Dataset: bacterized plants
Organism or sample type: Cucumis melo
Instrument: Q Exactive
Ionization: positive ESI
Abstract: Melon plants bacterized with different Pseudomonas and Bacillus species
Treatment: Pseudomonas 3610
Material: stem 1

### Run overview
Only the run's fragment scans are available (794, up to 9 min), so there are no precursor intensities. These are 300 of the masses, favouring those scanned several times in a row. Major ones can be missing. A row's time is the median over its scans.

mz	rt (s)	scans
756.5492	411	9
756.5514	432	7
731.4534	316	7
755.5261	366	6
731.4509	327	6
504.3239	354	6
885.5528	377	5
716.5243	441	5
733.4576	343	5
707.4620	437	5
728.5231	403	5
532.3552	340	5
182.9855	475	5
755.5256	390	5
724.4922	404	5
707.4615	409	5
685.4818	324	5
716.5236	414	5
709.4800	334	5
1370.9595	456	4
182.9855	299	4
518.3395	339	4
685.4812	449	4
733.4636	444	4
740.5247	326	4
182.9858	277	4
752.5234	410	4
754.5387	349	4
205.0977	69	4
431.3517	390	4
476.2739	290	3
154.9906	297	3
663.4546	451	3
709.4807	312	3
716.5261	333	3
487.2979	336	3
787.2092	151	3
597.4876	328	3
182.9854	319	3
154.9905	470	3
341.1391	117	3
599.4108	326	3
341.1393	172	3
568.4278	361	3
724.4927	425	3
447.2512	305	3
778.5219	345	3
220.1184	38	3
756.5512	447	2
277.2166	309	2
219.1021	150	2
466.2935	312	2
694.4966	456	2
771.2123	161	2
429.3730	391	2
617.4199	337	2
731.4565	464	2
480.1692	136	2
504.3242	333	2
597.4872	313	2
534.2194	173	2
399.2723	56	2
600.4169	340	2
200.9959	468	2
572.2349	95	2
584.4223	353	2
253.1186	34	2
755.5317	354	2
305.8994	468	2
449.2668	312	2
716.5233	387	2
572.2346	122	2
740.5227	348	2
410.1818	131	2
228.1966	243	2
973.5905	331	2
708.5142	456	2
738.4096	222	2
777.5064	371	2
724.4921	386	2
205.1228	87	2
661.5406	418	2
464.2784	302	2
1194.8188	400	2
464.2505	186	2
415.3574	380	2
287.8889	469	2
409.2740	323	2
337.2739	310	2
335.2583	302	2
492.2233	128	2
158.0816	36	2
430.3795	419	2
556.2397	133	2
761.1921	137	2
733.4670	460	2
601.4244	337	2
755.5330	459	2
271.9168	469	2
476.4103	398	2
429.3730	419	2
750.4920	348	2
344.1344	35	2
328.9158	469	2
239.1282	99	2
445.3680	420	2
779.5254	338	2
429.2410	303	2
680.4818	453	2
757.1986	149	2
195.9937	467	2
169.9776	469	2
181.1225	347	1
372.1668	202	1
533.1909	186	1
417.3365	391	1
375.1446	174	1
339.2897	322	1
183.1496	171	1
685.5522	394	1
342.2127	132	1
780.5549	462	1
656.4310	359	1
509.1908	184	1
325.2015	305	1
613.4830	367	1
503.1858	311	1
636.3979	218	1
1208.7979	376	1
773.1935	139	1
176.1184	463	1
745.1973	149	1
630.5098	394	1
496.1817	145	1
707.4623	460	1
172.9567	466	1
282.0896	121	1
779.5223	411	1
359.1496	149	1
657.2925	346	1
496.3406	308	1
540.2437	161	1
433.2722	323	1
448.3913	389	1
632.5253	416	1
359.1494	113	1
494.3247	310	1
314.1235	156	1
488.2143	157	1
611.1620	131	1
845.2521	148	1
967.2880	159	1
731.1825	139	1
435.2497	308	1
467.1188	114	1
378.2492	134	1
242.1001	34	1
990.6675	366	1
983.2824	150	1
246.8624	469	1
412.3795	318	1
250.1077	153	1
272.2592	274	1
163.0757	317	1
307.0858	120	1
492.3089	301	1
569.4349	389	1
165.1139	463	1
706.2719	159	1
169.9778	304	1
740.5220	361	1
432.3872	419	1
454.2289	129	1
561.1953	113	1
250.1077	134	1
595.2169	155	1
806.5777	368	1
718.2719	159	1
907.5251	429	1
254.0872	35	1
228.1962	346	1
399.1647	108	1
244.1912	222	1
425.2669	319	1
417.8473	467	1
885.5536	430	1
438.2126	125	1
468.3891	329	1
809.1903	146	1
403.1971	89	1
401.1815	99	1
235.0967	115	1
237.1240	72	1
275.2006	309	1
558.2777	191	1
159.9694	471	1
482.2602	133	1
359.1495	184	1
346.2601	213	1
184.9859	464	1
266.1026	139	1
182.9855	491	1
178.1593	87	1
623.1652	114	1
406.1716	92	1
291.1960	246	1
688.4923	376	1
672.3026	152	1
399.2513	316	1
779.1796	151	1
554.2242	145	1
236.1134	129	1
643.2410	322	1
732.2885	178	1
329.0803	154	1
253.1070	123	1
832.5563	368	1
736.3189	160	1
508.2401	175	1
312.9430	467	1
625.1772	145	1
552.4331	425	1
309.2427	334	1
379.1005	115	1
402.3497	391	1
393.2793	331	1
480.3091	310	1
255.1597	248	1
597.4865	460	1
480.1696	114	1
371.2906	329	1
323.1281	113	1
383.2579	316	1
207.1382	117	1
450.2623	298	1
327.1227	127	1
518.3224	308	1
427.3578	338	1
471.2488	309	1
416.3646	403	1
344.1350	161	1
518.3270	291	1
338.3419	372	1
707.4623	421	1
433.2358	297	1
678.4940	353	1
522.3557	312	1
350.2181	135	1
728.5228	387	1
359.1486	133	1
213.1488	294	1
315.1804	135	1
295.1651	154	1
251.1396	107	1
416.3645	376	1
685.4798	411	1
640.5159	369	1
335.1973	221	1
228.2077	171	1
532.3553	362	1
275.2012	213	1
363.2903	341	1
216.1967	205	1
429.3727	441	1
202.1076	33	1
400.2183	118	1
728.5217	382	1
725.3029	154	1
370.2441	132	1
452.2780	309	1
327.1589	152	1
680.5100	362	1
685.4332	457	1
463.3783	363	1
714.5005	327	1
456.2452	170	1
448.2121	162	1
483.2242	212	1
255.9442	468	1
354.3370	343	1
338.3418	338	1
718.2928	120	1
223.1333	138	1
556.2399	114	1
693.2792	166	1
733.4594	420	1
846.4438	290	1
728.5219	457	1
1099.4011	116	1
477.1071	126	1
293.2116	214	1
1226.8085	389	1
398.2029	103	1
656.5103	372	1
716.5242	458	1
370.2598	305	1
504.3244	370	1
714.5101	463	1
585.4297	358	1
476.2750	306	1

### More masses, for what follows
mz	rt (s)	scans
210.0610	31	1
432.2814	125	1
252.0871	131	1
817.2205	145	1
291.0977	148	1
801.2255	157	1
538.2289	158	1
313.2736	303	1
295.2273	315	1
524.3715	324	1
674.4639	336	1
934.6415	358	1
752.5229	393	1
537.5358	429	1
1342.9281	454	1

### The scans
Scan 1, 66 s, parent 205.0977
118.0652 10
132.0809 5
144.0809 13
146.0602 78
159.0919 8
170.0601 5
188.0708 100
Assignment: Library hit: Tryptophan; C11H12N2O2; [M+H]+; NC(Cc1c[nH]c2ccccc12)C(=O)O. Alternative with the same formula: O=C(O)CNCc1c[nH]c2ccccc12. (Indoles and derivatives).
Peaks: 118.0652 = C8H8N+ loss of C3H5NO2; 132.0809 = C9H10N+ loss of C2H3NO2; 144.0809 = C10H10N+ loss of CH3NO2; 146.0602 = C9H8NO+ loss of C2H5NO; 159.0919 = C10H11N2+ loss of CH2O2; 170.0601 = C11H8NO+ loss of H2O + NH3; 188.0708 = C11H10NO2+ loss of NH3

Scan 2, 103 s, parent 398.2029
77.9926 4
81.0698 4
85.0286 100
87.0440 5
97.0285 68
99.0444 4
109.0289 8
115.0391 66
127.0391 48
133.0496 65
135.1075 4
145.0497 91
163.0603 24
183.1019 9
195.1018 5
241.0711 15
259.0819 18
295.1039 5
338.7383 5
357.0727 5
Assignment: [M+NH4]+ of C16H28O10; a weak lead is C=C(C)CCOC1OC(COC2OCC(O)C(O)C2O)C(O)C(O)C1O or something close to it. Estimated probability 0.52. Class: Fatty Acyls.
Peaks: 85.0286 = C4H5O2+; 87.0440 = C4H7O2+; 97.0285 = C5H5O2+; 99.0444 = C5H7O2+; 109.0289 = C6H5O2+; 115.0391 = C5H7O3+; 127.0391 = C6H7O3+; 133.0496 = C5H9O4+; 145.0497 = C6H9O4+; 163.0603 = C6H11O5+; 183.1019 = C10H15O3+; 195.1018 = C11H15O3+
Possible structures for C16H28O10 [M+NH4]+ (probability): C=C(C)CCOC1OC(COC2OCC(O)C(O)C2O)C(O)C(O)C1O 0.08; C=C(C)CCOC1OC(COC2OC(CO)C(O)C2O)C(O)C(O)C1O 0.05; CCC=CCOC1OC(COC2OCC(O)C(O)C2O)C(O)C(O)C1O 0.05; other 0.82

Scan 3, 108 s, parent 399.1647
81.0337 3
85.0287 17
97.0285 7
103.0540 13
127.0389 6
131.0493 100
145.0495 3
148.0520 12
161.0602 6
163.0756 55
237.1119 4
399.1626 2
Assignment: [M+H-H2O]+ of C19H28O10; a weak lead is COc1cc(C=CCO)ccc1OC(CO)COC1OC(CO)C(O)C(O)C1O or something close to it. Estimated probability 0.51.
Peaks: 85.0287 = C4H5O2+; 97.0285 = C5H5O2+; 103.0540 = C8H7+; 127.0389 = C6H7O3+; 131.0493 = C9H7O+; 148.0520 = C9H8O2+•; 161.0602 = C10H9O2+; 163.0756 = C10H11O2+; 399.1626 = precursor
Possible structures for C19H28O10 [M+H-H2O]+ (probability): COc1cc(C=CCO)ccc1OC(CO)COC1OC(CO)C(O)C(O)C1O 0.14; COc1cc(C=CCOC(CO)COC2OC(CO)C(O)C(O)C2O)ccc1O 0.04; other 0.82

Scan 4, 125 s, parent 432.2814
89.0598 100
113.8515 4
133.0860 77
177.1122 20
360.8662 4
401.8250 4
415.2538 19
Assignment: Likely Nonaethylene glycol, OCCOCCOCCOCCOCCOCCOCCOCCOCCO (C18H38O10, [M+NH4]+). Estimated probability 0.87.
Peaks: 89.0598 = C4H9O2+ from *CCOCCO; 133.0860 = C6H13O3+ from *CCOCCOCCO; 177.1122 = C8H17O4+ from *CCOCCOCCOCCO; 415.2538 = C18H39O10+ loss of NH3
Possible structures for C18H38O10 [M+NH4]+ (probability): Nonaethylene glycol, OCCOCCOCCOCCOCCOCCOCCOCCOCCO 0.87; other 0.13

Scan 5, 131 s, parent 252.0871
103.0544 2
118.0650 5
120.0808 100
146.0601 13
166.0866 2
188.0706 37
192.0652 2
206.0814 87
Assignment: Likely n-carboxyacetyl-d-phenylalanine, O=C(O)CC(=O)NC(Cc1ccccc1)C(=O)O (C12H13NO5, [M+H]+). Estimated probability 0.75. Class: Carboxylic acids and derivatives.
Peaks: 118.0650 = C8H8N+; 120.0808 = C8H10N+ phenylalanine immonium; 146.0601 = C9H8NO+; 188.0706 = C11H10NO2+ loss of CH2O2 + H2O; 206.0814 = C11H12NO3+ loss of CH2O2
Possible structures for C12H13NO5 [M+H]+ (probability): n-carboxyacetyl-d-phenylalanine, O=C(O)CC(=O)NC(Cc1ccccc1)C(=O)O 0.75; other 0.25

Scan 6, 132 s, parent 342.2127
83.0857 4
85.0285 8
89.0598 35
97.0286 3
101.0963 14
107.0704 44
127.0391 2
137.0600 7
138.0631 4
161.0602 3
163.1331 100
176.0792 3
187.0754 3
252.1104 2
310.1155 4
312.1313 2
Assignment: [M+NH4]+ of C14H28O8; probably CCCCOCCOCCOC1OC(CO)C(O)C(O)C1O or a near isomer. Estimated probability 0.74. Class: Organooxygen compounds.
Peaks: 83.0857 = C6H11+; 85.0285 = C4H5O2+; 89.0598 = C4H9O2+; 101.0963 = C6H13O+; 107.0704 = C4H11O3+; 137.0600 = C8H9O2+; 163.1331 = C8H19O3+

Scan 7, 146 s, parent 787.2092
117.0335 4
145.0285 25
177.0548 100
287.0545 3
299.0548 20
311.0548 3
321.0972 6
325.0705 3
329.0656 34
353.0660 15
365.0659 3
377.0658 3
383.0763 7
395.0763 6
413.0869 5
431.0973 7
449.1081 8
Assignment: [M+H]+ of C37H38O19: COc1cc(C=CC(=O)OCC2OC(OC3C(c4c(O)cc5oc(-c6ccc(O)c(O)c6)cc(=O)c5c4O)OC(CO)C(O)C3O)C(O)C(O)C2O)ccc1O, or an isomer much like it. Estimated probability 0.99. Class: Flavonoids.
Peaks: 145.0285 = C9H5O2+; 177.0548 = C10H9O3+; 299.0548 = C16H11O6+; 321.0972 = C16H17O7+; 329.0656 = C17H13O7+; 353.0660 = C19H13O7+; 383.0763 = C20H15O8+; 395.0763 = C21H15O8+; 413.0869 = C21H17O9+; 431.0973 = C21H19O10+; 449.1081 = C21H21O11+
Possible structures for C37H38O19 [M+H]+ (probability): COc1cc(C=CC(=O)OCC2OC(OC3C(c4c(O)cc5oc(-c6ccc(O)c(O)c6)cc(=O)c5c4O)OC(CO)C(O)C3O)C(O)C(O)C2O)ccc1O 0.19; 7-O-(6-feruoylglucosyl)isoorientin, COc1cc(C=CC(=O)OCC2OC(Oc3cc4oc(-c5ccc(O)c(O)c5)cc(=O)c4c(O)c3C3OC(CO)C(O)C(O)C3O)C(O)C(O)C2O)ccc1O 0.08; other 0.73

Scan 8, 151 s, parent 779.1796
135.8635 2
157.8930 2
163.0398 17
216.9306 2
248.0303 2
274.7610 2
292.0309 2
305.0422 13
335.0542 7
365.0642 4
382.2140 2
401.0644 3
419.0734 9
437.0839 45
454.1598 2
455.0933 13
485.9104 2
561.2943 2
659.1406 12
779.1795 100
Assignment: [M+Na]+ of C36H36O18; a weak lead is Isovitexin 7-O-(6'''-caffeoyl)-glucopyranoside, O=C(C=Cc1ccc(O)c(O)c1)OCC1OC(Oc2cc3oc(-c4ccc(O)cc4)cc(=O)c3c(O)c2C2OC(CO)C(O)C(O)C2O)C(O)C(O)C1O or something close to it. Estimated probability 0.53. Class: Flavonoids.
Peaks: 163.0398 = C9H7O3+; 305.0422 = C16H10NaO5+; 365.0642 = C18H14NaO7+; 419.0734 = C21H16NaO8+; 437.0839 = C21H18NaO9+; 659.1406 = C34H27O14+; 779.1795 = precursor
Possible structures for C36H36O18 [M+Na]+ (probability): Isovitexin 7-O-(6'''-caffeoyl)-glucopyranoside, O=C(C=Cc1ccc(O)c(O)c1)OCC1OC(Oc2cc3oc(-c4ccc(O)cc4)cc(=O)c3c(O)c2C2OC(CO)C(O)C(O)C2O)C(O)C(O)C1O 0.13; O=C(C=Cc1ccc(O)c(O)c1)OCC1OC(OC2C(c3c(O)cc4oc(-c5ccc(O)cc5)cc(=O)c4c3O)OC(CO)C(O)C2O)C(O)C(O)C1O 0.06; other 0.81

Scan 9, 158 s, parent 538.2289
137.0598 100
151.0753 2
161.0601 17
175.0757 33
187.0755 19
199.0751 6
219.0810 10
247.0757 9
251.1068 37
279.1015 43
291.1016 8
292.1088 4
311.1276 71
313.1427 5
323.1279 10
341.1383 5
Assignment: Formula C26H32O11, ion [M+NH4]+. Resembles Dehydrodiconiferyl alcohol 4-O-beta-D-glucopyranoside (COc1cc(C2Oc3c(OC)cc(C=CCO)cc3C2CO)ccc1OC1OC(CO)C(O)C(O)C1O) but not peak for peak; possibly an isomer. Compound class: Phenylpropanoids and polyketides / 2-arylbenzofuran flavonoids.
Peaks: 137.0598 = C8H9O2+; 161.0601 = C10H9O2+; 175.0757 = C11H11O2+; 187.0755 = C12H11O2+; 199.0751 = C13H11O2+; 219.0810 = C16H11O+; 247.0757 = C17H11O2+; 251.1068 = C17H15O2+; 279.1015 = C18H15O3+; 291.1016 = C19H15O3+; 311.1276 = C19H19O4+; 341.1383 = C20H21O5+

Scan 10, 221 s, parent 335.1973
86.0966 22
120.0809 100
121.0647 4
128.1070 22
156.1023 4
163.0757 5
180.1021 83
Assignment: [M+H]+ of C18H26N2O4; a weak lead is COC(=O)C(Cc1ccccc1)NC(=O)C(CC(C)C)NC(C)=O or something close to it. Estimated probability 0.63. Class: Carboxylic acids and derivatives.
Peaks: 86.0966 = C5H12N+; 120.0809 = C8H10N+; 128.1070 = C7H14NO+; 156.1023 = C8H14NO2+; 163.0757 = C10H11O2+; 180.1021 = C10H14NO2+

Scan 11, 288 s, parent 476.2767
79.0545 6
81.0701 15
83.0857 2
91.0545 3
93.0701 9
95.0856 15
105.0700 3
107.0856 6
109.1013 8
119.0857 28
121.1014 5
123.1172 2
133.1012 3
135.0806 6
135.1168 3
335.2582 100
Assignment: Fragments are those of a lysophosphatidylethanolamine. Mass fits LPE 18:3, C23H42NO7P, as [M+H]+.
Peaks: 79.0545 = C6H7+; 81.0701 = C6H9+; 93.0701 = C7H9+; 95.0856 = C7H11+; 107.0856 = C8H11+; 109.1013 = C8H13+; 119.0857 = C9H11+; 121.1014 = C9H13+; 135.0806 = C9H11O+; 335.2582 = C21H35O3+

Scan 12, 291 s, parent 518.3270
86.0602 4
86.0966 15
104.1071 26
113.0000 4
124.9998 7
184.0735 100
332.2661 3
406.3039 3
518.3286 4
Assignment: [M+H]+ of LPC 18:3, C26H48NO7P (rule-based lipid annotation).
Peaks: 86.0602 = C4H8NO+; 86.0966 = C5H12N+; 104.1071 = C5H14NO+; 124.9998 = C2H6O4P+; 184.0735 = C5H15NO4P+; 518.3286 = precursor

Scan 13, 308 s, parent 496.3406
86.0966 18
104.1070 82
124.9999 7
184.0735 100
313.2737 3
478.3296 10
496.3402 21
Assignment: Level 3: LPC 16:0 | C24H50NO7P | [M+H]+. Branching and the place of the chain on the backbone are not determined.
Peaks: 86.0966 = C5H12N+; 104.1070 = C5H14NO+; 124.9999 = C2H6O4P+; 184.0735 = C5H15NO4P+; 478.3296 = C24H49NO6P+ loss of H2O; 496.3402 = precursor

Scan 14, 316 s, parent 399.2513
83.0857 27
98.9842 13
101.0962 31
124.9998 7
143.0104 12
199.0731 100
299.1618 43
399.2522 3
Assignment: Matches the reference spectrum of Tri(butoxyethyl)phosphate. Formula C18H39O7P, ion [M+H]+, structure C(COCCCC)OP(=O)(OCCOCCCC)OCCOCCCC.
Peaks: 83.0857 = C6H11+; 98.9842 = H4O4P+; 101.0962 = C6H13O+ from *CCOCCCC; 124.9998 = C2H6O4P+; 143.0104 = C2H8O5P+; 199.0731 = C6H16O5P+; 299.1618 = C12H28O6P+ from *OP(=O)(OCCOCCCC)OCCOCCCC; 399.2522 = precursor

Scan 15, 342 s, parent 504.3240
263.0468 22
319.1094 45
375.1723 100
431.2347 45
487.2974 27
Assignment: Tentatively CC(C)(C)c1cc2c(c(C(C)(C)C)c1)OP(=O)(O)Oc1c(cc(C(C)(C)C)cc1C(C)(C)C)C2 (C29H43O4P, [M+NH4]+). Estimated probability 0.63.
Peaks: 263.0468 = C13H12O4P+; 319.1094 = C17H20O4P+; 375.1723 = C21H28O4P+; 431.2347 = C25H36O4P+ loss of C4H11N; 487.2974 = C29H44O4P+ loss of NH3
Possible structures for C29H43O4P [M+NH4]+ (probability): CC(C)(C)c1cc2c(c(C(C)(C)C)c1)OP(=O)(O)Oc1c(cc(C(C)(C)C)cc1C(C)(C)C)C2 0.63; other 0.37

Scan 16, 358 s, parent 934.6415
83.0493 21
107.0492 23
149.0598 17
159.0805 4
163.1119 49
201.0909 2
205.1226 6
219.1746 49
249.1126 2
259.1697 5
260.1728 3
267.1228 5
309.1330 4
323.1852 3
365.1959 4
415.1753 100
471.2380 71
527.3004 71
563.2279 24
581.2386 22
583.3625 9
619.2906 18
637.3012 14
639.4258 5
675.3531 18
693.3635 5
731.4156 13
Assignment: Likely CC(C)(C)c1cc(CCC(=O)OCC(CO)(COC(=O)CCc2cc(C(C)(C)C)c(O)c(C(C)(C)C)c2)COC(=O)CCc2cc(C(C)(C)C)c(O)c(C(C)(C)C)c2)cc(C(C)(C)C)c1O (C56H84O10, [M+NH4]+). Estimated probability 0.75.
Peaks: 83.0493 = C5H7O+; 107.0492 = C7H7O+ hydroxybenzyl; 149.0598 = C9H9O2+; 159.0805 = C11H11O+; 163.1119 = C11H15O+; 205.1226 = C13H17O2+; 219.1746 = C15H23O+ from *Cc1cc(C(C)(C)C)c(O)c(C(C)(C)C)c1; 259.1697 = C17H23O2+; 267.1228 = C14H19O5+; 309.1330 = C16H21O6+; 415.1753 = C23H27O7+; 471.2380 = C27H35O7+; 527.3004 = C31H43O7+; 581.2386 = C32H37O10+; 583.3625 = C35H51O7+; 637.3012 = C36H45O10+; 639.4258 = C39H59O7+; 693.3635 = C40H53O10+
Possible structures for C56H84O10 [M+NH4]+ (probability): CC(C)(C)c1cc(CCC(=O)OCC(CO)(COC(=O)CCc2cc(C(C)(C)C)c(O)c(C(C)(C)C)c2)COC(=O)CCc2cc(C(C)(C)C)c(O)c(C(C)(C)C)c2)cc(C(C)(C)C)c1O 0.75; other 0.25

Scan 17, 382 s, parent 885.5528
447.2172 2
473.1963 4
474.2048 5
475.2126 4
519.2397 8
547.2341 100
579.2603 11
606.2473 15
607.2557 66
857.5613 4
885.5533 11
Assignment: [M+H]+ of C55H72N4O6; a weak lead is Pheophytin-b, C=Cc1c(C)c2cc3nc(c4c5[nH]c(cc6nc(cc1[nH]2)C(C=O)=C6CC)c(C)c5C(=O)C4C(=O)OC)C(CCC(=O)OCC=C(C)CCCC(C)CCCC(C)CCCC(C)C)C3C or something close to it. Estimated probability 0.67.
Peaks: 519.2397 = C32H31N4O3+; 547.2341 = C33H31N4O4+; 579.2603 = C34H35N4O5+; 606.2473 = C35H34N4O6+•; 607.2557 = C35H35N4O6+; 885.5533 = precursor

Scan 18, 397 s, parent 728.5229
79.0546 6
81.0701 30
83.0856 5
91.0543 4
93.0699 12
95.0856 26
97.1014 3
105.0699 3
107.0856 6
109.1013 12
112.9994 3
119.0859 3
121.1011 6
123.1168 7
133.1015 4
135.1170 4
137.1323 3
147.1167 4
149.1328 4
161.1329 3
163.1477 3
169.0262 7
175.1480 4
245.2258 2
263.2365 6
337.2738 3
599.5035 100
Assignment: [M+NH4]+ of C40H71O8P; probably CCCCCC=CCC=CCCCCCCCC(=O)OCC(COP(=O)(O)OC)OC(=O)CCCCCCCC=CCC=CCCCCC or a near isomer. Estimated probability 0.74. Class: Glycerophospholipids.
Peaks: 79.0546 = C6H7+; 81.0701 = C6H9+; 83.0856 = C6H11+; 91.0543 = C7H7+; 93.0699 = C7H9+; 95.0856 = C7H11+; 107.0856 = C8H11+; 109.1013 = C8H13+; 121.1011 = C9H13+; 123.1168 = C9H15+; 133.1015 = C10H13+; 135.1170 = C10H15+; 169.0262 = C4H10O5P+; 263.2365 = C18H31O+; 599.5035 = C39H67O4+

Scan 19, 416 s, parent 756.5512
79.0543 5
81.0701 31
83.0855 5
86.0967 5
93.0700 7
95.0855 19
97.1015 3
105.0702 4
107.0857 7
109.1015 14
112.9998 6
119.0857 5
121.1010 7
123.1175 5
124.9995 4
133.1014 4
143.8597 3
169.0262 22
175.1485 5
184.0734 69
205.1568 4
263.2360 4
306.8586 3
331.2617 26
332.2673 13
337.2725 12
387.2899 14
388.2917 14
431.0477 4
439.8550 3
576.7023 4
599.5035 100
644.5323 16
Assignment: phosphatidylcholine; PC 34:3; C42H78NO8P; [M+H]+. Sum composition; the individual chains are not resolved.
Peaks: 79.0543 = C6H7+; 81.0701 = C6H9+; 83.0855 = C6H11+; 86.0967 = C5H12N+; 93.0700 = C7H9+; 95.0855 = C7H11+; 105.0702 = C8H9+; 107.0857 = C8H11+; 109.1015 = C8H13+; 112.9998 = CH6O4P+; 119.0857 = C9H11+; 121.1010 = C9H13+; 123.1175 = C9H15+; 124.9995 = C2H6O4P+; 133.1014 = C10H13+; 169.0262 = C4H10O5P+; 175.1485 = C13H19+; 184.0734 = C5H15NO4P+; 387.2899 = C25H39O3+; 599.5035 = C39H67O4+; 644.5323 = C41H73O3P+•

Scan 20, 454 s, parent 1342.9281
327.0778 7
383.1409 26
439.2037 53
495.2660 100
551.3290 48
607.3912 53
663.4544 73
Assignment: Tentatively Tris(2,4-di-tert-butylphenyl)phosphate, CC(C)(C)c1ccc(OP(=O)(Oc2ccc(C(C)(C)C)cc2C(C)(C)C)Oc2ccc(C(C)(C)C)cc2C(C)(C)C)c(C(C)(C)C)c1 (C42H63O4P, [2M+NH4]+). This ion alone may not settle the call. Estimated probability 0.63.
Peaks: 327.0778 = C18H16O4P+; 383.1409 = C22H24O4P+; 439.2037 = C26H32O4P+; 495.2660 = C30H40O4P+

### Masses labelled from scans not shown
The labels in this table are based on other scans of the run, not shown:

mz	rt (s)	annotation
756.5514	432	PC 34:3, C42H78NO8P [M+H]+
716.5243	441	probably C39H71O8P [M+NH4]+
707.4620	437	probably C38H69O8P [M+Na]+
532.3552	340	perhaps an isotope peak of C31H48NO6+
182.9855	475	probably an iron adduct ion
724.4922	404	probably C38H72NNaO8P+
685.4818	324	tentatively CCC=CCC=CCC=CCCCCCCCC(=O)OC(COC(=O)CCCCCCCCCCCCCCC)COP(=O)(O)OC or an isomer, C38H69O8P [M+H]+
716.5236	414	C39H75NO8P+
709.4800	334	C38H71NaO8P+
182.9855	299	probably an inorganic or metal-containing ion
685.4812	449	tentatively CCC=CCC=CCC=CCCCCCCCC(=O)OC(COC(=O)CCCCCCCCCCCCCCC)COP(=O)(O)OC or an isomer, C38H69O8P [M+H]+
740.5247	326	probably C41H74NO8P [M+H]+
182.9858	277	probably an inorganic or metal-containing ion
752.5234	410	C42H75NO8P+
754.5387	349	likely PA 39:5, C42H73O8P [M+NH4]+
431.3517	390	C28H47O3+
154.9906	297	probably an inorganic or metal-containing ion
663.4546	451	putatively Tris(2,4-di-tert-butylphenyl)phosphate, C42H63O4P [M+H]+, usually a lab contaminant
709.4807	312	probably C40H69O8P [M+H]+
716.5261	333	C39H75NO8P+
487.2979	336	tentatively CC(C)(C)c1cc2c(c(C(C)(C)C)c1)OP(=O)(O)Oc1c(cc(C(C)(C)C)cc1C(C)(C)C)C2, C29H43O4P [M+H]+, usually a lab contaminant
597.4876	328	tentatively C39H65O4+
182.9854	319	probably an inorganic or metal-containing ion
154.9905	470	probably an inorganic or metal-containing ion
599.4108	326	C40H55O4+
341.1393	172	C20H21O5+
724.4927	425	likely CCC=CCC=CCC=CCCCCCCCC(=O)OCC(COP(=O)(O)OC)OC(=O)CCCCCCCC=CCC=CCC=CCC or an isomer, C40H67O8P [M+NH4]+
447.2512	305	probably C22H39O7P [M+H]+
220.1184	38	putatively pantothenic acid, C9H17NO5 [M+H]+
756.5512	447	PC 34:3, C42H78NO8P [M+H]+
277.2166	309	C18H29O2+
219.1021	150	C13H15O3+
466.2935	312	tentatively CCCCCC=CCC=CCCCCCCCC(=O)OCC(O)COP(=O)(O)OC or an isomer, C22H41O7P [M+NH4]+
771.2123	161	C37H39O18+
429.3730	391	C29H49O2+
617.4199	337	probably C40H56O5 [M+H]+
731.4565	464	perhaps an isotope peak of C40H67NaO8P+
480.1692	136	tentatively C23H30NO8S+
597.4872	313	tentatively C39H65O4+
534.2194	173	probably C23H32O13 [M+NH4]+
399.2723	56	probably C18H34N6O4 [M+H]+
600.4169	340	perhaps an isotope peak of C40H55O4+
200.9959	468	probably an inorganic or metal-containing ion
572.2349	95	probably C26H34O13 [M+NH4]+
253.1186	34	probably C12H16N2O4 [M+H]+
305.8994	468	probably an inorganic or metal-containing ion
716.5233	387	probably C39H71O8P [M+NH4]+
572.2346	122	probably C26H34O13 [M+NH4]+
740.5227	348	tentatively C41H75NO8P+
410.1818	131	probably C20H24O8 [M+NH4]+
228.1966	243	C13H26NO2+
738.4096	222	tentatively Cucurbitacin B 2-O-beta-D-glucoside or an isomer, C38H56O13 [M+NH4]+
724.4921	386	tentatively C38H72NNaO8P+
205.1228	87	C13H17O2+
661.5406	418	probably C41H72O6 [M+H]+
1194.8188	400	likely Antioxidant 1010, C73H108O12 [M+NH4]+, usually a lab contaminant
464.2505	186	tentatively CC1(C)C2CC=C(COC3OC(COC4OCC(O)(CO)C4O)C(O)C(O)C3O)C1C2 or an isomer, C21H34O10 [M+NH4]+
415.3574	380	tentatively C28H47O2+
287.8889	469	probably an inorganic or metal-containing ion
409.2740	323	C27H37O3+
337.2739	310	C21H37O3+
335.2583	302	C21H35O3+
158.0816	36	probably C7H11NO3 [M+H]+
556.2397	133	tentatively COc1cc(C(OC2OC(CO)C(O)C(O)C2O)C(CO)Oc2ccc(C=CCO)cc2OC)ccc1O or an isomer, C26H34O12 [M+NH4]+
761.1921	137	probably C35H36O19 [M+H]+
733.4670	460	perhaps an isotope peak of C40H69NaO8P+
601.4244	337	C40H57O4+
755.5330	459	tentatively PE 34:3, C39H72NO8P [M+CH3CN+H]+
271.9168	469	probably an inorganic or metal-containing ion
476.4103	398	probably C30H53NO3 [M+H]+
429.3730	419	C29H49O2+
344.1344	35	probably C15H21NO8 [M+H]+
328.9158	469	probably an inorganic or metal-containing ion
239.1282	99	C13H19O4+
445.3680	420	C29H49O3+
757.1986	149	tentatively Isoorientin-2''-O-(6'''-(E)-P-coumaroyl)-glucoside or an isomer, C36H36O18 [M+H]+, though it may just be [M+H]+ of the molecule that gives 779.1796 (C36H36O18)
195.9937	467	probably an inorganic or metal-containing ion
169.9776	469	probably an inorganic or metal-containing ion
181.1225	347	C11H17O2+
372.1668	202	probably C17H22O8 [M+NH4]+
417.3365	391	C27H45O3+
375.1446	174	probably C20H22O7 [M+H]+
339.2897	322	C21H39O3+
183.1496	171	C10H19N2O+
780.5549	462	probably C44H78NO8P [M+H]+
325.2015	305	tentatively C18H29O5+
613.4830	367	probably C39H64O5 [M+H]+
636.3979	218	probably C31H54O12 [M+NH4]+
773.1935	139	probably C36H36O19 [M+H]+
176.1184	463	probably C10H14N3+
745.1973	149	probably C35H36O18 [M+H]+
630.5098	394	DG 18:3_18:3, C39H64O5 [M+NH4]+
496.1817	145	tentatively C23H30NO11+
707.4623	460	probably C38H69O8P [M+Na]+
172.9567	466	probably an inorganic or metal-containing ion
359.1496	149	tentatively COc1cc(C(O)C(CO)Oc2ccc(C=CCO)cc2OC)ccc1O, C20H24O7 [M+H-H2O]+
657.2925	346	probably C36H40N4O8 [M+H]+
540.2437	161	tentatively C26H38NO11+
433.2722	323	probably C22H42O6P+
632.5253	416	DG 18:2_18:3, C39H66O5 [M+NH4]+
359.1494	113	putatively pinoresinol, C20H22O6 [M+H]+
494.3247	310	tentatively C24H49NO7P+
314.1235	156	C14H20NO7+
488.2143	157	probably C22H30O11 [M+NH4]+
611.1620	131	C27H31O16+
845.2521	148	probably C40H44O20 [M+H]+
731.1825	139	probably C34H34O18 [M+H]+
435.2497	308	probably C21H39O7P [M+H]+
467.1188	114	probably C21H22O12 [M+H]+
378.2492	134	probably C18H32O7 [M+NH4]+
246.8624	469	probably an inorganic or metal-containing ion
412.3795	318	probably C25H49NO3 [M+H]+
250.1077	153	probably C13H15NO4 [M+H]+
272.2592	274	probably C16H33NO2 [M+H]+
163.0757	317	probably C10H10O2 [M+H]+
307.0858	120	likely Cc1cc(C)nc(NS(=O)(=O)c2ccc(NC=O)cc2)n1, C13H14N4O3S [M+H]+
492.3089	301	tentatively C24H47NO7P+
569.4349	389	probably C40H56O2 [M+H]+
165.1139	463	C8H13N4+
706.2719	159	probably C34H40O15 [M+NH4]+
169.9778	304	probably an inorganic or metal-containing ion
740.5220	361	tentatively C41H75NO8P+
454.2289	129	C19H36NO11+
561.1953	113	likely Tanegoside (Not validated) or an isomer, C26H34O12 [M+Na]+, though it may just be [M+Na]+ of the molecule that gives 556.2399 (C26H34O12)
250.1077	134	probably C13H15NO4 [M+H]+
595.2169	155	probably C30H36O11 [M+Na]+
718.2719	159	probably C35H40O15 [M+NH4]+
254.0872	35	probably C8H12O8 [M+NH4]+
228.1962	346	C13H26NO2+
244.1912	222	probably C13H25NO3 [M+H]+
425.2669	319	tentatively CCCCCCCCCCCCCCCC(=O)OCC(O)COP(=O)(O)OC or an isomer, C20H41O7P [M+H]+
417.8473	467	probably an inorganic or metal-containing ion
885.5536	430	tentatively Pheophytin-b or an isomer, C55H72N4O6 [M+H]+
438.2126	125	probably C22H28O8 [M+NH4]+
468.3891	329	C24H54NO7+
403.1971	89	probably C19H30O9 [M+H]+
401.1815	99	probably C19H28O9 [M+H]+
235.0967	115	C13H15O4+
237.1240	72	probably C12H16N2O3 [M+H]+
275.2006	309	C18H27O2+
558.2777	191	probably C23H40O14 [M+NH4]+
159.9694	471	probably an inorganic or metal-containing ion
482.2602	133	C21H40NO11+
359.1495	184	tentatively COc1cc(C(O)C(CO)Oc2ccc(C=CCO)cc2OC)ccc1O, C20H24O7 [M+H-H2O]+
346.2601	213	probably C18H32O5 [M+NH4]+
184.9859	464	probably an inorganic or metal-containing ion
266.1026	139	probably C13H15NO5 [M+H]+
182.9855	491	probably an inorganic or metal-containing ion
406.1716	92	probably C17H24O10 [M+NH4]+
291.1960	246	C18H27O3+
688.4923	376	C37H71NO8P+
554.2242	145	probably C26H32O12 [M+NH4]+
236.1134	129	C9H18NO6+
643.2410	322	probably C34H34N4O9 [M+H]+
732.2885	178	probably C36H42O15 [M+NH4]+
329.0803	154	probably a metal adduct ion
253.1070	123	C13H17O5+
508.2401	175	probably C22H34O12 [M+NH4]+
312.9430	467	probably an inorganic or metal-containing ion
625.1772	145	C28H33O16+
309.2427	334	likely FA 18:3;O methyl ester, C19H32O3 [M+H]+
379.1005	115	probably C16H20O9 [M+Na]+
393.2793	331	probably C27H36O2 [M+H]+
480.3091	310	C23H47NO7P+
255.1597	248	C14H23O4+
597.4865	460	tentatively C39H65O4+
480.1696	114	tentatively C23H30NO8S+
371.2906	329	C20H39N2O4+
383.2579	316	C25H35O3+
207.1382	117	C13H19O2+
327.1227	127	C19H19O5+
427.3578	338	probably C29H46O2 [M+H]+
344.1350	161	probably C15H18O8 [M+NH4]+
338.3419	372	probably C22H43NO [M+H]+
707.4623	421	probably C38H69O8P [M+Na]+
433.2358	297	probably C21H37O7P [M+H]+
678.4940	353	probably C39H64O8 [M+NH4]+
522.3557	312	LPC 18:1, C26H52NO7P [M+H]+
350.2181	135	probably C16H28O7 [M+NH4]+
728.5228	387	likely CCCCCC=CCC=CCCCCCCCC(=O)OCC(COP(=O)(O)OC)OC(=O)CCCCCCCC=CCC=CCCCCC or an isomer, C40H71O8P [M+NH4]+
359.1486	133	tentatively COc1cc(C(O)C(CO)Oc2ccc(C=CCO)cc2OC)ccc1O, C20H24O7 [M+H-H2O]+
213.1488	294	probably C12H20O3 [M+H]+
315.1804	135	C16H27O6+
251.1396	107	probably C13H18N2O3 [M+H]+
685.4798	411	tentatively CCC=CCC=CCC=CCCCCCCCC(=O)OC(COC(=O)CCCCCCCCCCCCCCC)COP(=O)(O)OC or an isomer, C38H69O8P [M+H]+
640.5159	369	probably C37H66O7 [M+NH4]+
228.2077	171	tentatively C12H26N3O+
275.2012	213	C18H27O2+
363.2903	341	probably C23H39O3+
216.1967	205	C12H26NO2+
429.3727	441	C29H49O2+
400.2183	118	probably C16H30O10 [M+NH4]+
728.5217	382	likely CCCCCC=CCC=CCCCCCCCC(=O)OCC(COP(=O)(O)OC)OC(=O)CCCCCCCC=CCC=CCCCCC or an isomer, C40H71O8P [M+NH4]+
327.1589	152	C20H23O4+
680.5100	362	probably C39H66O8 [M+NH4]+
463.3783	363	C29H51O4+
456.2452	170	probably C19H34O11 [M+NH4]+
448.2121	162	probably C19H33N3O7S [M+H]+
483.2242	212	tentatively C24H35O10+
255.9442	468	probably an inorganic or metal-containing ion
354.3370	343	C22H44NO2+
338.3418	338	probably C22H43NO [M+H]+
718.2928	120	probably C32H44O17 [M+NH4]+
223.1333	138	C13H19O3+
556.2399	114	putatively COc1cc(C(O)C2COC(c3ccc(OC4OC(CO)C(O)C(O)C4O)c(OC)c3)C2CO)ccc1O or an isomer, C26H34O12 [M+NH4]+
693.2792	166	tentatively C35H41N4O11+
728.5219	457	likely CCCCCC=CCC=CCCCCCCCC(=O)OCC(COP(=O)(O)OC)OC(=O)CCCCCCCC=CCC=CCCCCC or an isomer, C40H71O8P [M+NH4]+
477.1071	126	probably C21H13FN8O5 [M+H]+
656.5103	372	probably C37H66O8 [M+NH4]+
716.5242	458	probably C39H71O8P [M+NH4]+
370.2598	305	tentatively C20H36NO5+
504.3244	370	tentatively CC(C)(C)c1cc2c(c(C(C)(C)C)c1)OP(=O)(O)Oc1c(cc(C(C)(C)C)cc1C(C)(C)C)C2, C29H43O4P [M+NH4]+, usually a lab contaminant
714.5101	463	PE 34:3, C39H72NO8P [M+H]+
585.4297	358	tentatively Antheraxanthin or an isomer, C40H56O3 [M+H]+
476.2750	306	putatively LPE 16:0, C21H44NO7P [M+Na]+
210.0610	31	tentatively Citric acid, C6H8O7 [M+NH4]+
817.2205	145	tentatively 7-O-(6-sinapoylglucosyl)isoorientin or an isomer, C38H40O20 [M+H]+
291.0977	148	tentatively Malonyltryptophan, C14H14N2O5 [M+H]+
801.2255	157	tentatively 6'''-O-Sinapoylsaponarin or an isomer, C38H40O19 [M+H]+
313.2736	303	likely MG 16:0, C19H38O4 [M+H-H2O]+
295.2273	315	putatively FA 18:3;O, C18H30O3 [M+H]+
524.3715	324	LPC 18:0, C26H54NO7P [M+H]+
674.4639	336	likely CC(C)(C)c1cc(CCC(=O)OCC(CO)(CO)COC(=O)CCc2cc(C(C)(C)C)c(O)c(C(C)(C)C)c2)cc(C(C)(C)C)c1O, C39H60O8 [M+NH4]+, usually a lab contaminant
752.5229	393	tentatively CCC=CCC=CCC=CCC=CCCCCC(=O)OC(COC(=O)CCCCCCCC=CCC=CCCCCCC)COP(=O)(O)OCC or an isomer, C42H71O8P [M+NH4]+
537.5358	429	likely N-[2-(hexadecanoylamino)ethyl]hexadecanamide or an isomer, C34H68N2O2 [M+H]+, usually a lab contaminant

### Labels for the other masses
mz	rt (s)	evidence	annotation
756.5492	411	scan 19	PC 34:3, C42H78NO8P [M+H]+
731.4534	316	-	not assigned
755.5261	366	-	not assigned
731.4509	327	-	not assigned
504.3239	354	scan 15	tentatively CC(C)(C)c1cc2c(c(C(C)(C)C)c1)OP(=O)(O)Oc1c(cc(C(C)(C)C)cc1C(C)(C)C)C2, C29H43O4P [M+NH4]+, usually a lab contaminant
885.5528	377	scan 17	tentatively Pheophytin-b or an isomer, C55H72N4O6 [M+H]+
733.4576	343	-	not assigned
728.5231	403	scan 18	likely CCCCCC=CCC=CCCCCCCCC(=O)OCC(COP(=O)(O)OC)OC(=O)CCCCCCCC=CCC=CCCCCC or an isomer, C40H71O8P [M+NH4]+
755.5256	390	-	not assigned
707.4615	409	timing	probably [M+Na]+ of the molecule that gives 685.4798 (C38H69O8P)
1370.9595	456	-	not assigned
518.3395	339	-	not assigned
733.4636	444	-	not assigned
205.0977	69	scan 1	putatively Tryptophan or an isomer, C11H12N2O2 [M+H]+
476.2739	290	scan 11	LPE 18:3, C23H42NO7P [M+H]+
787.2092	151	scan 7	COc1cc(C=CC(=O)OCC2OC(OC3C(c4c(O)cc5oc(-c6ccc(O)c(O)c6)cc(=O)c5c4O)OC(CO)C(O)C3O)C(O)C(O)C2O)ccc1O or an isomer, C37H38O19 [M+H]+
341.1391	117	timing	probably [M+H-H2O]+ of the molecule that gives 359.1494 (putatively pinoresinol)
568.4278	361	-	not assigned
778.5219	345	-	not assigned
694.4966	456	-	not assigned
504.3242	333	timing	probably [M+NH4]+ of the molecule that gives 487.2979 (C29H43O4P), usually a lab contaminant
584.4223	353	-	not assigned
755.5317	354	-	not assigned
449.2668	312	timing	probably [M+H]+ of the molecule that gives 466.2935 (tentatively CCCCCC=CCC=CCCCCCCCC(=O)OCC(O)COP(=O)(O)OC or an isomer)
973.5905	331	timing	probably [2M+H]+ of the molecule that gives 487.2979 (C29H43O4P), usually a lab contaminant
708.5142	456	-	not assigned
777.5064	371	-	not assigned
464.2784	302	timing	probably [M+NH4]+ of the molecule that gives 447.2512 (C22H39O7P)
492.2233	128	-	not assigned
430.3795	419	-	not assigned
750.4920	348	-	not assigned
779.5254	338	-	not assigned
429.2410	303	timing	probably [M+H-H2O]+ of the molecule that gives 447.2512 (C22H39O7P)
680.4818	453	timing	probably [M+NH4]+ of the molecule that gives 663.4546 (putatively Tris(2,4-di-tert-butylphenyl)phosphate), usually a lab contaminant
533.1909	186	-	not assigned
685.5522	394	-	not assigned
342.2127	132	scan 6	likely CCCCOCCOCCOC1OC(CO)C(O)C(O)C1O or an isomer, C14H28O8 [M+NH4]+, usually a lab contaminant
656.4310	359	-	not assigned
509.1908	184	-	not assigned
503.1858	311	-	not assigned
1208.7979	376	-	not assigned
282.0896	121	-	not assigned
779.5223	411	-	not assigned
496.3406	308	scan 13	LPC 16:0, C24H50NO7P [M+H]+
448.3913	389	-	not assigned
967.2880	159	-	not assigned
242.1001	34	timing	probably [M+Na]+ of the molecule that gives 220.1184 (putatively pantothenic acid)
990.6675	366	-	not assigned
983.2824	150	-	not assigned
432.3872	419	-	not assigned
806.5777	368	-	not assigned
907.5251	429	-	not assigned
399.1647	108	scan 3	tentatively COc1cc(C=CCO)ccc1OC(CO)COC1OC(CO)C(O)C(O)C1O or an isomer, C19H28O10 [M+H-H2O]+
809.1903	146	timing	probably [M+Na]+ of the molecule that gives 787.2092 (C37H38O19)
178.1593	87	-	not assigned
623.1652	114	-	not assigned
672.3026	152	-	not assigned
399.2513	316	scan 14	putatively Tri(butoxyethyl)phosphate, C18H39O7P [M+H]+, usually a lab contaminant
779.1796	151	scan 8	tentatively Isovitexin 7-O-(6'''-caffeoyl)-glucopyranoside or an isomer, C36H36O18 [M+Na]+
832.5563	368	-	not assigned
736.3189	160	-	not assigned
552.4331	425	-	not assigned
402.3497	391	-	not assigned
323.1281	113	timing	probably [M+H-2H2O]+ of the molecule that gives 359.1494 (putatively pinoresinol)
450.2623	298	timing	probably [M+NH4]+ of the molecule that gives 433.2358 (C21H37O7P)
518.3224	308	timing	probably [M+Na]+ of the molecule that gives 496.3406 (LPC 16:0)
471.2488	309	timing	probably [M+Na]+ of the molecule that gives 466.2935 (tentatively CCCCCC=CCC=CCCCCCCCC(=O)OCC(O)COP(=O)(O)OC or an isomer)
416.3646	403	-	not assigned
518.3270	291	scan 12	LPC 18:3, C26H48NO7P [M+H]+
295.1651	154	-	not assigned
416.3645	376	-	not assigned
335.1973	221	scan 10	tentatively COC(=O)C(Cc1ccccc1)NC(=O)C(CC(C)C)NC(C)=O or an isomer, C18H26N2O4 [M+H]+
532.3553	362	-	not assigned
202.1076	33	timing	probably [M+H-H2O]+ of the molecule that gives 220.1184 (putatively pantothenic acid)
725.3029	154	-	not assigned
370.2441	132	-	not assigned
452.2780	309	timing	probably [M+NH4]+ of the molecule that gives 435.2497 (C21H39O7P)
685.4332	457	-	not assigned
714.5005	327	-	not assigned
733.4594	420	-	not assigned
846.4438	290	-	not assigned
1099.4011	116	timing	probably [2M+Na]+ of the molecule that gives 556.2399 (C26H34O12)
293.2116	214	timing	probably [M+H-2H2O]+ of the molecule that gives 346.2601 (C18H32O5)
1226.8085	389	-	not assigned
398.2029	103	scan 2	tentatively C=C(C)CCOC1OC(COC2OCC(O)C(O)C2O)C(O)C(O)C1O or an isomer, C16H28O10 [M+NH4]+
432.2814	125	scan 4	likely Nonaethylene glycol, C18H38O10 [M+NH4]+, usually a lab contaminant
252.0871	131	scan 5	likely n-carboxyacetyl-d-phenylalanine, C12H13NO5 [M+H]+
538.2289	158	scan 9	tentatively Dehydrodiconiferyl alcohol 4-O-beta-D-glucopyranoside or an isomer, C26H32O11 [M+NH4]+
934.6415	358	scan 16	likely CC(C)(C)c1cc(CCC(=O)OCC(CO)(COC(=O)CCc2cc(C(C)(C)C)c(O)c(C(C)(C)C)c2)COC(=O)CCc2cc(C(C)(C)C)c(O)c(C(C)(C)C)c2)cc(C(C)(C)C)c1O, C56H84O10 [M+NH4]+, usually a lab contaminant
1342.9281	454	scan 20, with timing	probably [2M+NH4]+ of the molecule that gives 663.4546 (putatively Tris(2,4-di-tert-butylphenyl)phosphate), usually a lab contaminant

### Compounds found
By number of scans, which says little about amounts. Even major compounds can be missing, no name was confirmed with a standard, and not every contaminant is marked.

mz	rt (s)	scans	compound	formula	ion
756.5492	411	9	PC 34:3	C42H78NO8P	[M+H]+
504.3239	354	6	tentatively CC(C)(C)c1cc2c(c(C(C)(C)C)c1)OP(=O)(O)Oc1c(cc(C(C)(C)C)cc1C(C)(C)C)C2, usually a lab contaminant	C29H43O4P	[M+NH4]+
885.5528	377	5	tentatively Pheophytin-b or an isomer	C55H72N4O6	[M+H]+
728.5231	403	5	likely CCCCCC=CCC=CCCCCCCCC(=O)OCC(COP(=O)(O)OC)OC(=O)CCCCCCCC=CCC=CCCCCC or an isomer	C40H71O8P	[M+NH4]+
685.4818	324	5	tentatively CCC=CCC=CCC=CCCCCCCCC(=O)OC(COC(=O)CCCCCCCCCCCCCCC)COP(=O)(O)OC or an isomer	C38H69O8P	[M+H]+
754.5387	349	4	likely PA 39:5	C42H73O8P	[M+NH4]+
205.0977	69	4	putatively Tryptophan or an isomer	C11H12N2O2	[M+H]+
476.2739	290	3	LPE 18:3	C23H42NO7P	[M+H]+
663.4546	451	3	putatively Tris(2,4-di-tert-butylphenyl)phosphate, usually a lab contaminant	C42H63O4P	[M+H]+
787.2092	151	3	COc1cc(C=CC(=O)OCC2OC(OC3C(c4c(O)cc5oc(-c6ccc(O)c(O)c6)cc(=O)c5c4O)OC(CO)C(O)C3O)C(O)C(O)C2O)ccc1O or an isomer	C37H38O19	[M+H]+
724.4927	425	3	likely CCC=CCC=CCC=CCCCCCCCC(=O)OCC(COP(=O)(O)OC)OC(=O)CCCCCCCC=CCC=CCC=CCC or an isomer	C40H67O8P	[M+NH4]+
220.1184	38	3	putatively pantothenic acid	C9H17NO5	[M+H]+
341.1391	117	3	putatively pinoresinol	C20H22O6	probably [M+H-H2O]+
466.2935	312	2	tentatively CCCCCC=CCC=CCCCCCCCC(=O)OCC(O)COP(=O)(O)OC or an isomer	C22H41O7P	[M+NH4]+
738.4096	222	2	tentatively Cucurbitacin B 2-O-beta-D-glucoside or an isomer	C38H56O13	[M+NH4]+
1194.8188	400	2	likely Antioxidant 1010, usually a lab contaminant	C73H108O12	[M+NH4]+
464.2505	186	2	tentatively CC1(C)C2CC=C(COC3OC(COC4OCC(O)(CO)C4O)C(O)C(O)C3O)C1C2 or an isomer	C21H34O10	[M+NH4]+
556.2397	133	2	tentatively COc1cc(C(OC2OC(CO)C(O)C(O)C2O)C(CO)Oc2ccc(C=CCO)cc2OC)ccc1O or an isomer	C26H34O12	[M+NH4]+
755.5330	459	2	tentatively PE 34:3	C39H72NO8P	[M+CH3CN+H]+
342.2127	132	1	likely CCCCOCCOCCOC1OC(CO)C(O)C(O)C1O or an isomer, usually a lab contaminant	C14H28O8	[M+NH4]+
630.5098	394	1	DG 18:3_18:3	C39H64O5	[M+NH4]+
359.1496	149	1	tentatively COc1cc(C(O)C(CO)Oc2ccc(C=CCO)cc2OC)ccc1O	C20H24O7	[M+H-H2O]+
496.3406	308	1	LPC 16:0	C24H50NO7P	[M+H]+
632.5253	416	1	DG 18:2_18:3	C39H66O5	[M+NH4]+
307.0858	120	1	likely Cc1cc(C)nc(NS(=O)(=O)c2ccc(NC=O)cc2)n1	C13H14N4O3S	[M+H]+
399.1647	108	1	tentatively COc1cc(C=CCO)ccc1OC(CO)COC1OC(CO)C(O)C(O)C1O or an isomer	C19H28O10	[M+H-H2O]+
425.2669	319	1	tentatively CCCCCCCCCCCCCCCC(=O)OCC(O)COP(=O)(O)OC or an isomer	C20H41O7P	[M+H]+
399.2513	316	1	putatively Tri(butoxyethyl)phosphate, usually a lab contaminant	C18H39O7P	[M+H]+
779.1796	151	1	tentatively Isovitexin 7-O-(6'''-caffeoyl)-glucopyranoside or an isomer	C36H36O18	[M+Na]+
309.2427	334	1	likely FA 18:3;O methyl ester	C19H32O3	[M+H]+
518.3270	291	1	LPC 18:3	C26H48NO7P	[M+H]+
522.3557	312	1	LPC 18:1	C26H52NO7P	[M+H]+
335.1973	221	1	tentatively COC(=O)C(Cc1ccccc1)NC(=O)C(CC(C)C)NC(C)=O or an isomer	C18H26N2O4	[M+H]+
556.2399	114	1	putatively COc1cc(C(O)C2COC(c3ccc(OC4OC(CO)C(O)C(O)C4O)c(OC)c3)C2CO)ccc1O or an isomer	C26H34O12	[M+NH4]+
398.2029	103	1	tentatively C=C(C)CCOC1OC(COC2OCC(O)C(O)C2O)C(O)C(O)C1O or an isomer	C16H28O10	[M+NH4]+
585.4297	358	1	tentatively Antheraxanthin or an isomer	C40H56O3	[M+H]+
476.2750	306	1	putatively LPE 16:0	C21H44NO7P	[M+Na]+
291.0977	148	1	tentatively Malonyltryptophan	C14H14N2O5	[M+H]+
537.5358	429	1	likely N-[2-(hexadecanoylamino)ethyl]hexadecanamide or an isomer, usually a lab contaminant	C34H68N2O2	[M+H]+
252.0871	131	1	likely n-carboxyacetyl-d-phenylalanine	C12H13NO5	[M+H]+
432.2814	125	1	likely Nonaethylene glycol, usually a lab contaminant	C18H38O10	[M+NH4]+
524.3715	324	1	LPC 18:0	C26H54NO7P	[M+H]+
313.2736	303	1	likely MG 16:0	C19H38O4	[M+H-H2O]+
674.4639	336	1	likely CC(C)(C)c1cc(CCC(=O)OCC(CO)(CO)COC(=O)CCc2cc(C(C)(C)C)c(O)c(C(C)(C)C)c2)cc(C(C)(C)C)c1O, usually a lab contaminant	C39H60O8	[M+NH4]+
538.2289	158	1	tentatively Dehydrodiconiferyl alcohol 4-O-beta-D-glucopyranoside or an isomer	C26H32O11	[M+NH4]+
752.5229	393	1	tentatively CCC=CCC=CCC=CCC=CCCCCC(=O)OC(COC(=O)CCCCCCCC=CCC=CCCCCCC)COP(=O)(O)OCC or an isomer	C42H71O8P	[M+NH4]+
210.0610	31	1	tentatively Citric acid	C6H8O7	[M+NH4]+
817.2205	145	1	tentatively 7-O-(6-sinapoylglucosyl)isoorientin or an isomer	C38H40O20	[M+H]+
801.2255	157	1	tentatively 6'''-O-Sinapoylsaponarin or an isomer	C38H40O19	[M+H]+
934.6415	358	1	likely CC(C)(C)c1cc(CCC(=O)OCC(CO)(COC(=O)CCc2cc(C(C)(C)C)c(O)c(C(C)(C)C)c2)COC(=O)CCc2cc(C(C)(C)C)c(O)c(C(C)(C)C)c2)cc(C(C)(C)C)c1O, usually a lab contaminant	C56H84O10	[M+NH4]+
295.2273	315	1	putatively FA 18:3;O	C18H30O3	[M+H]+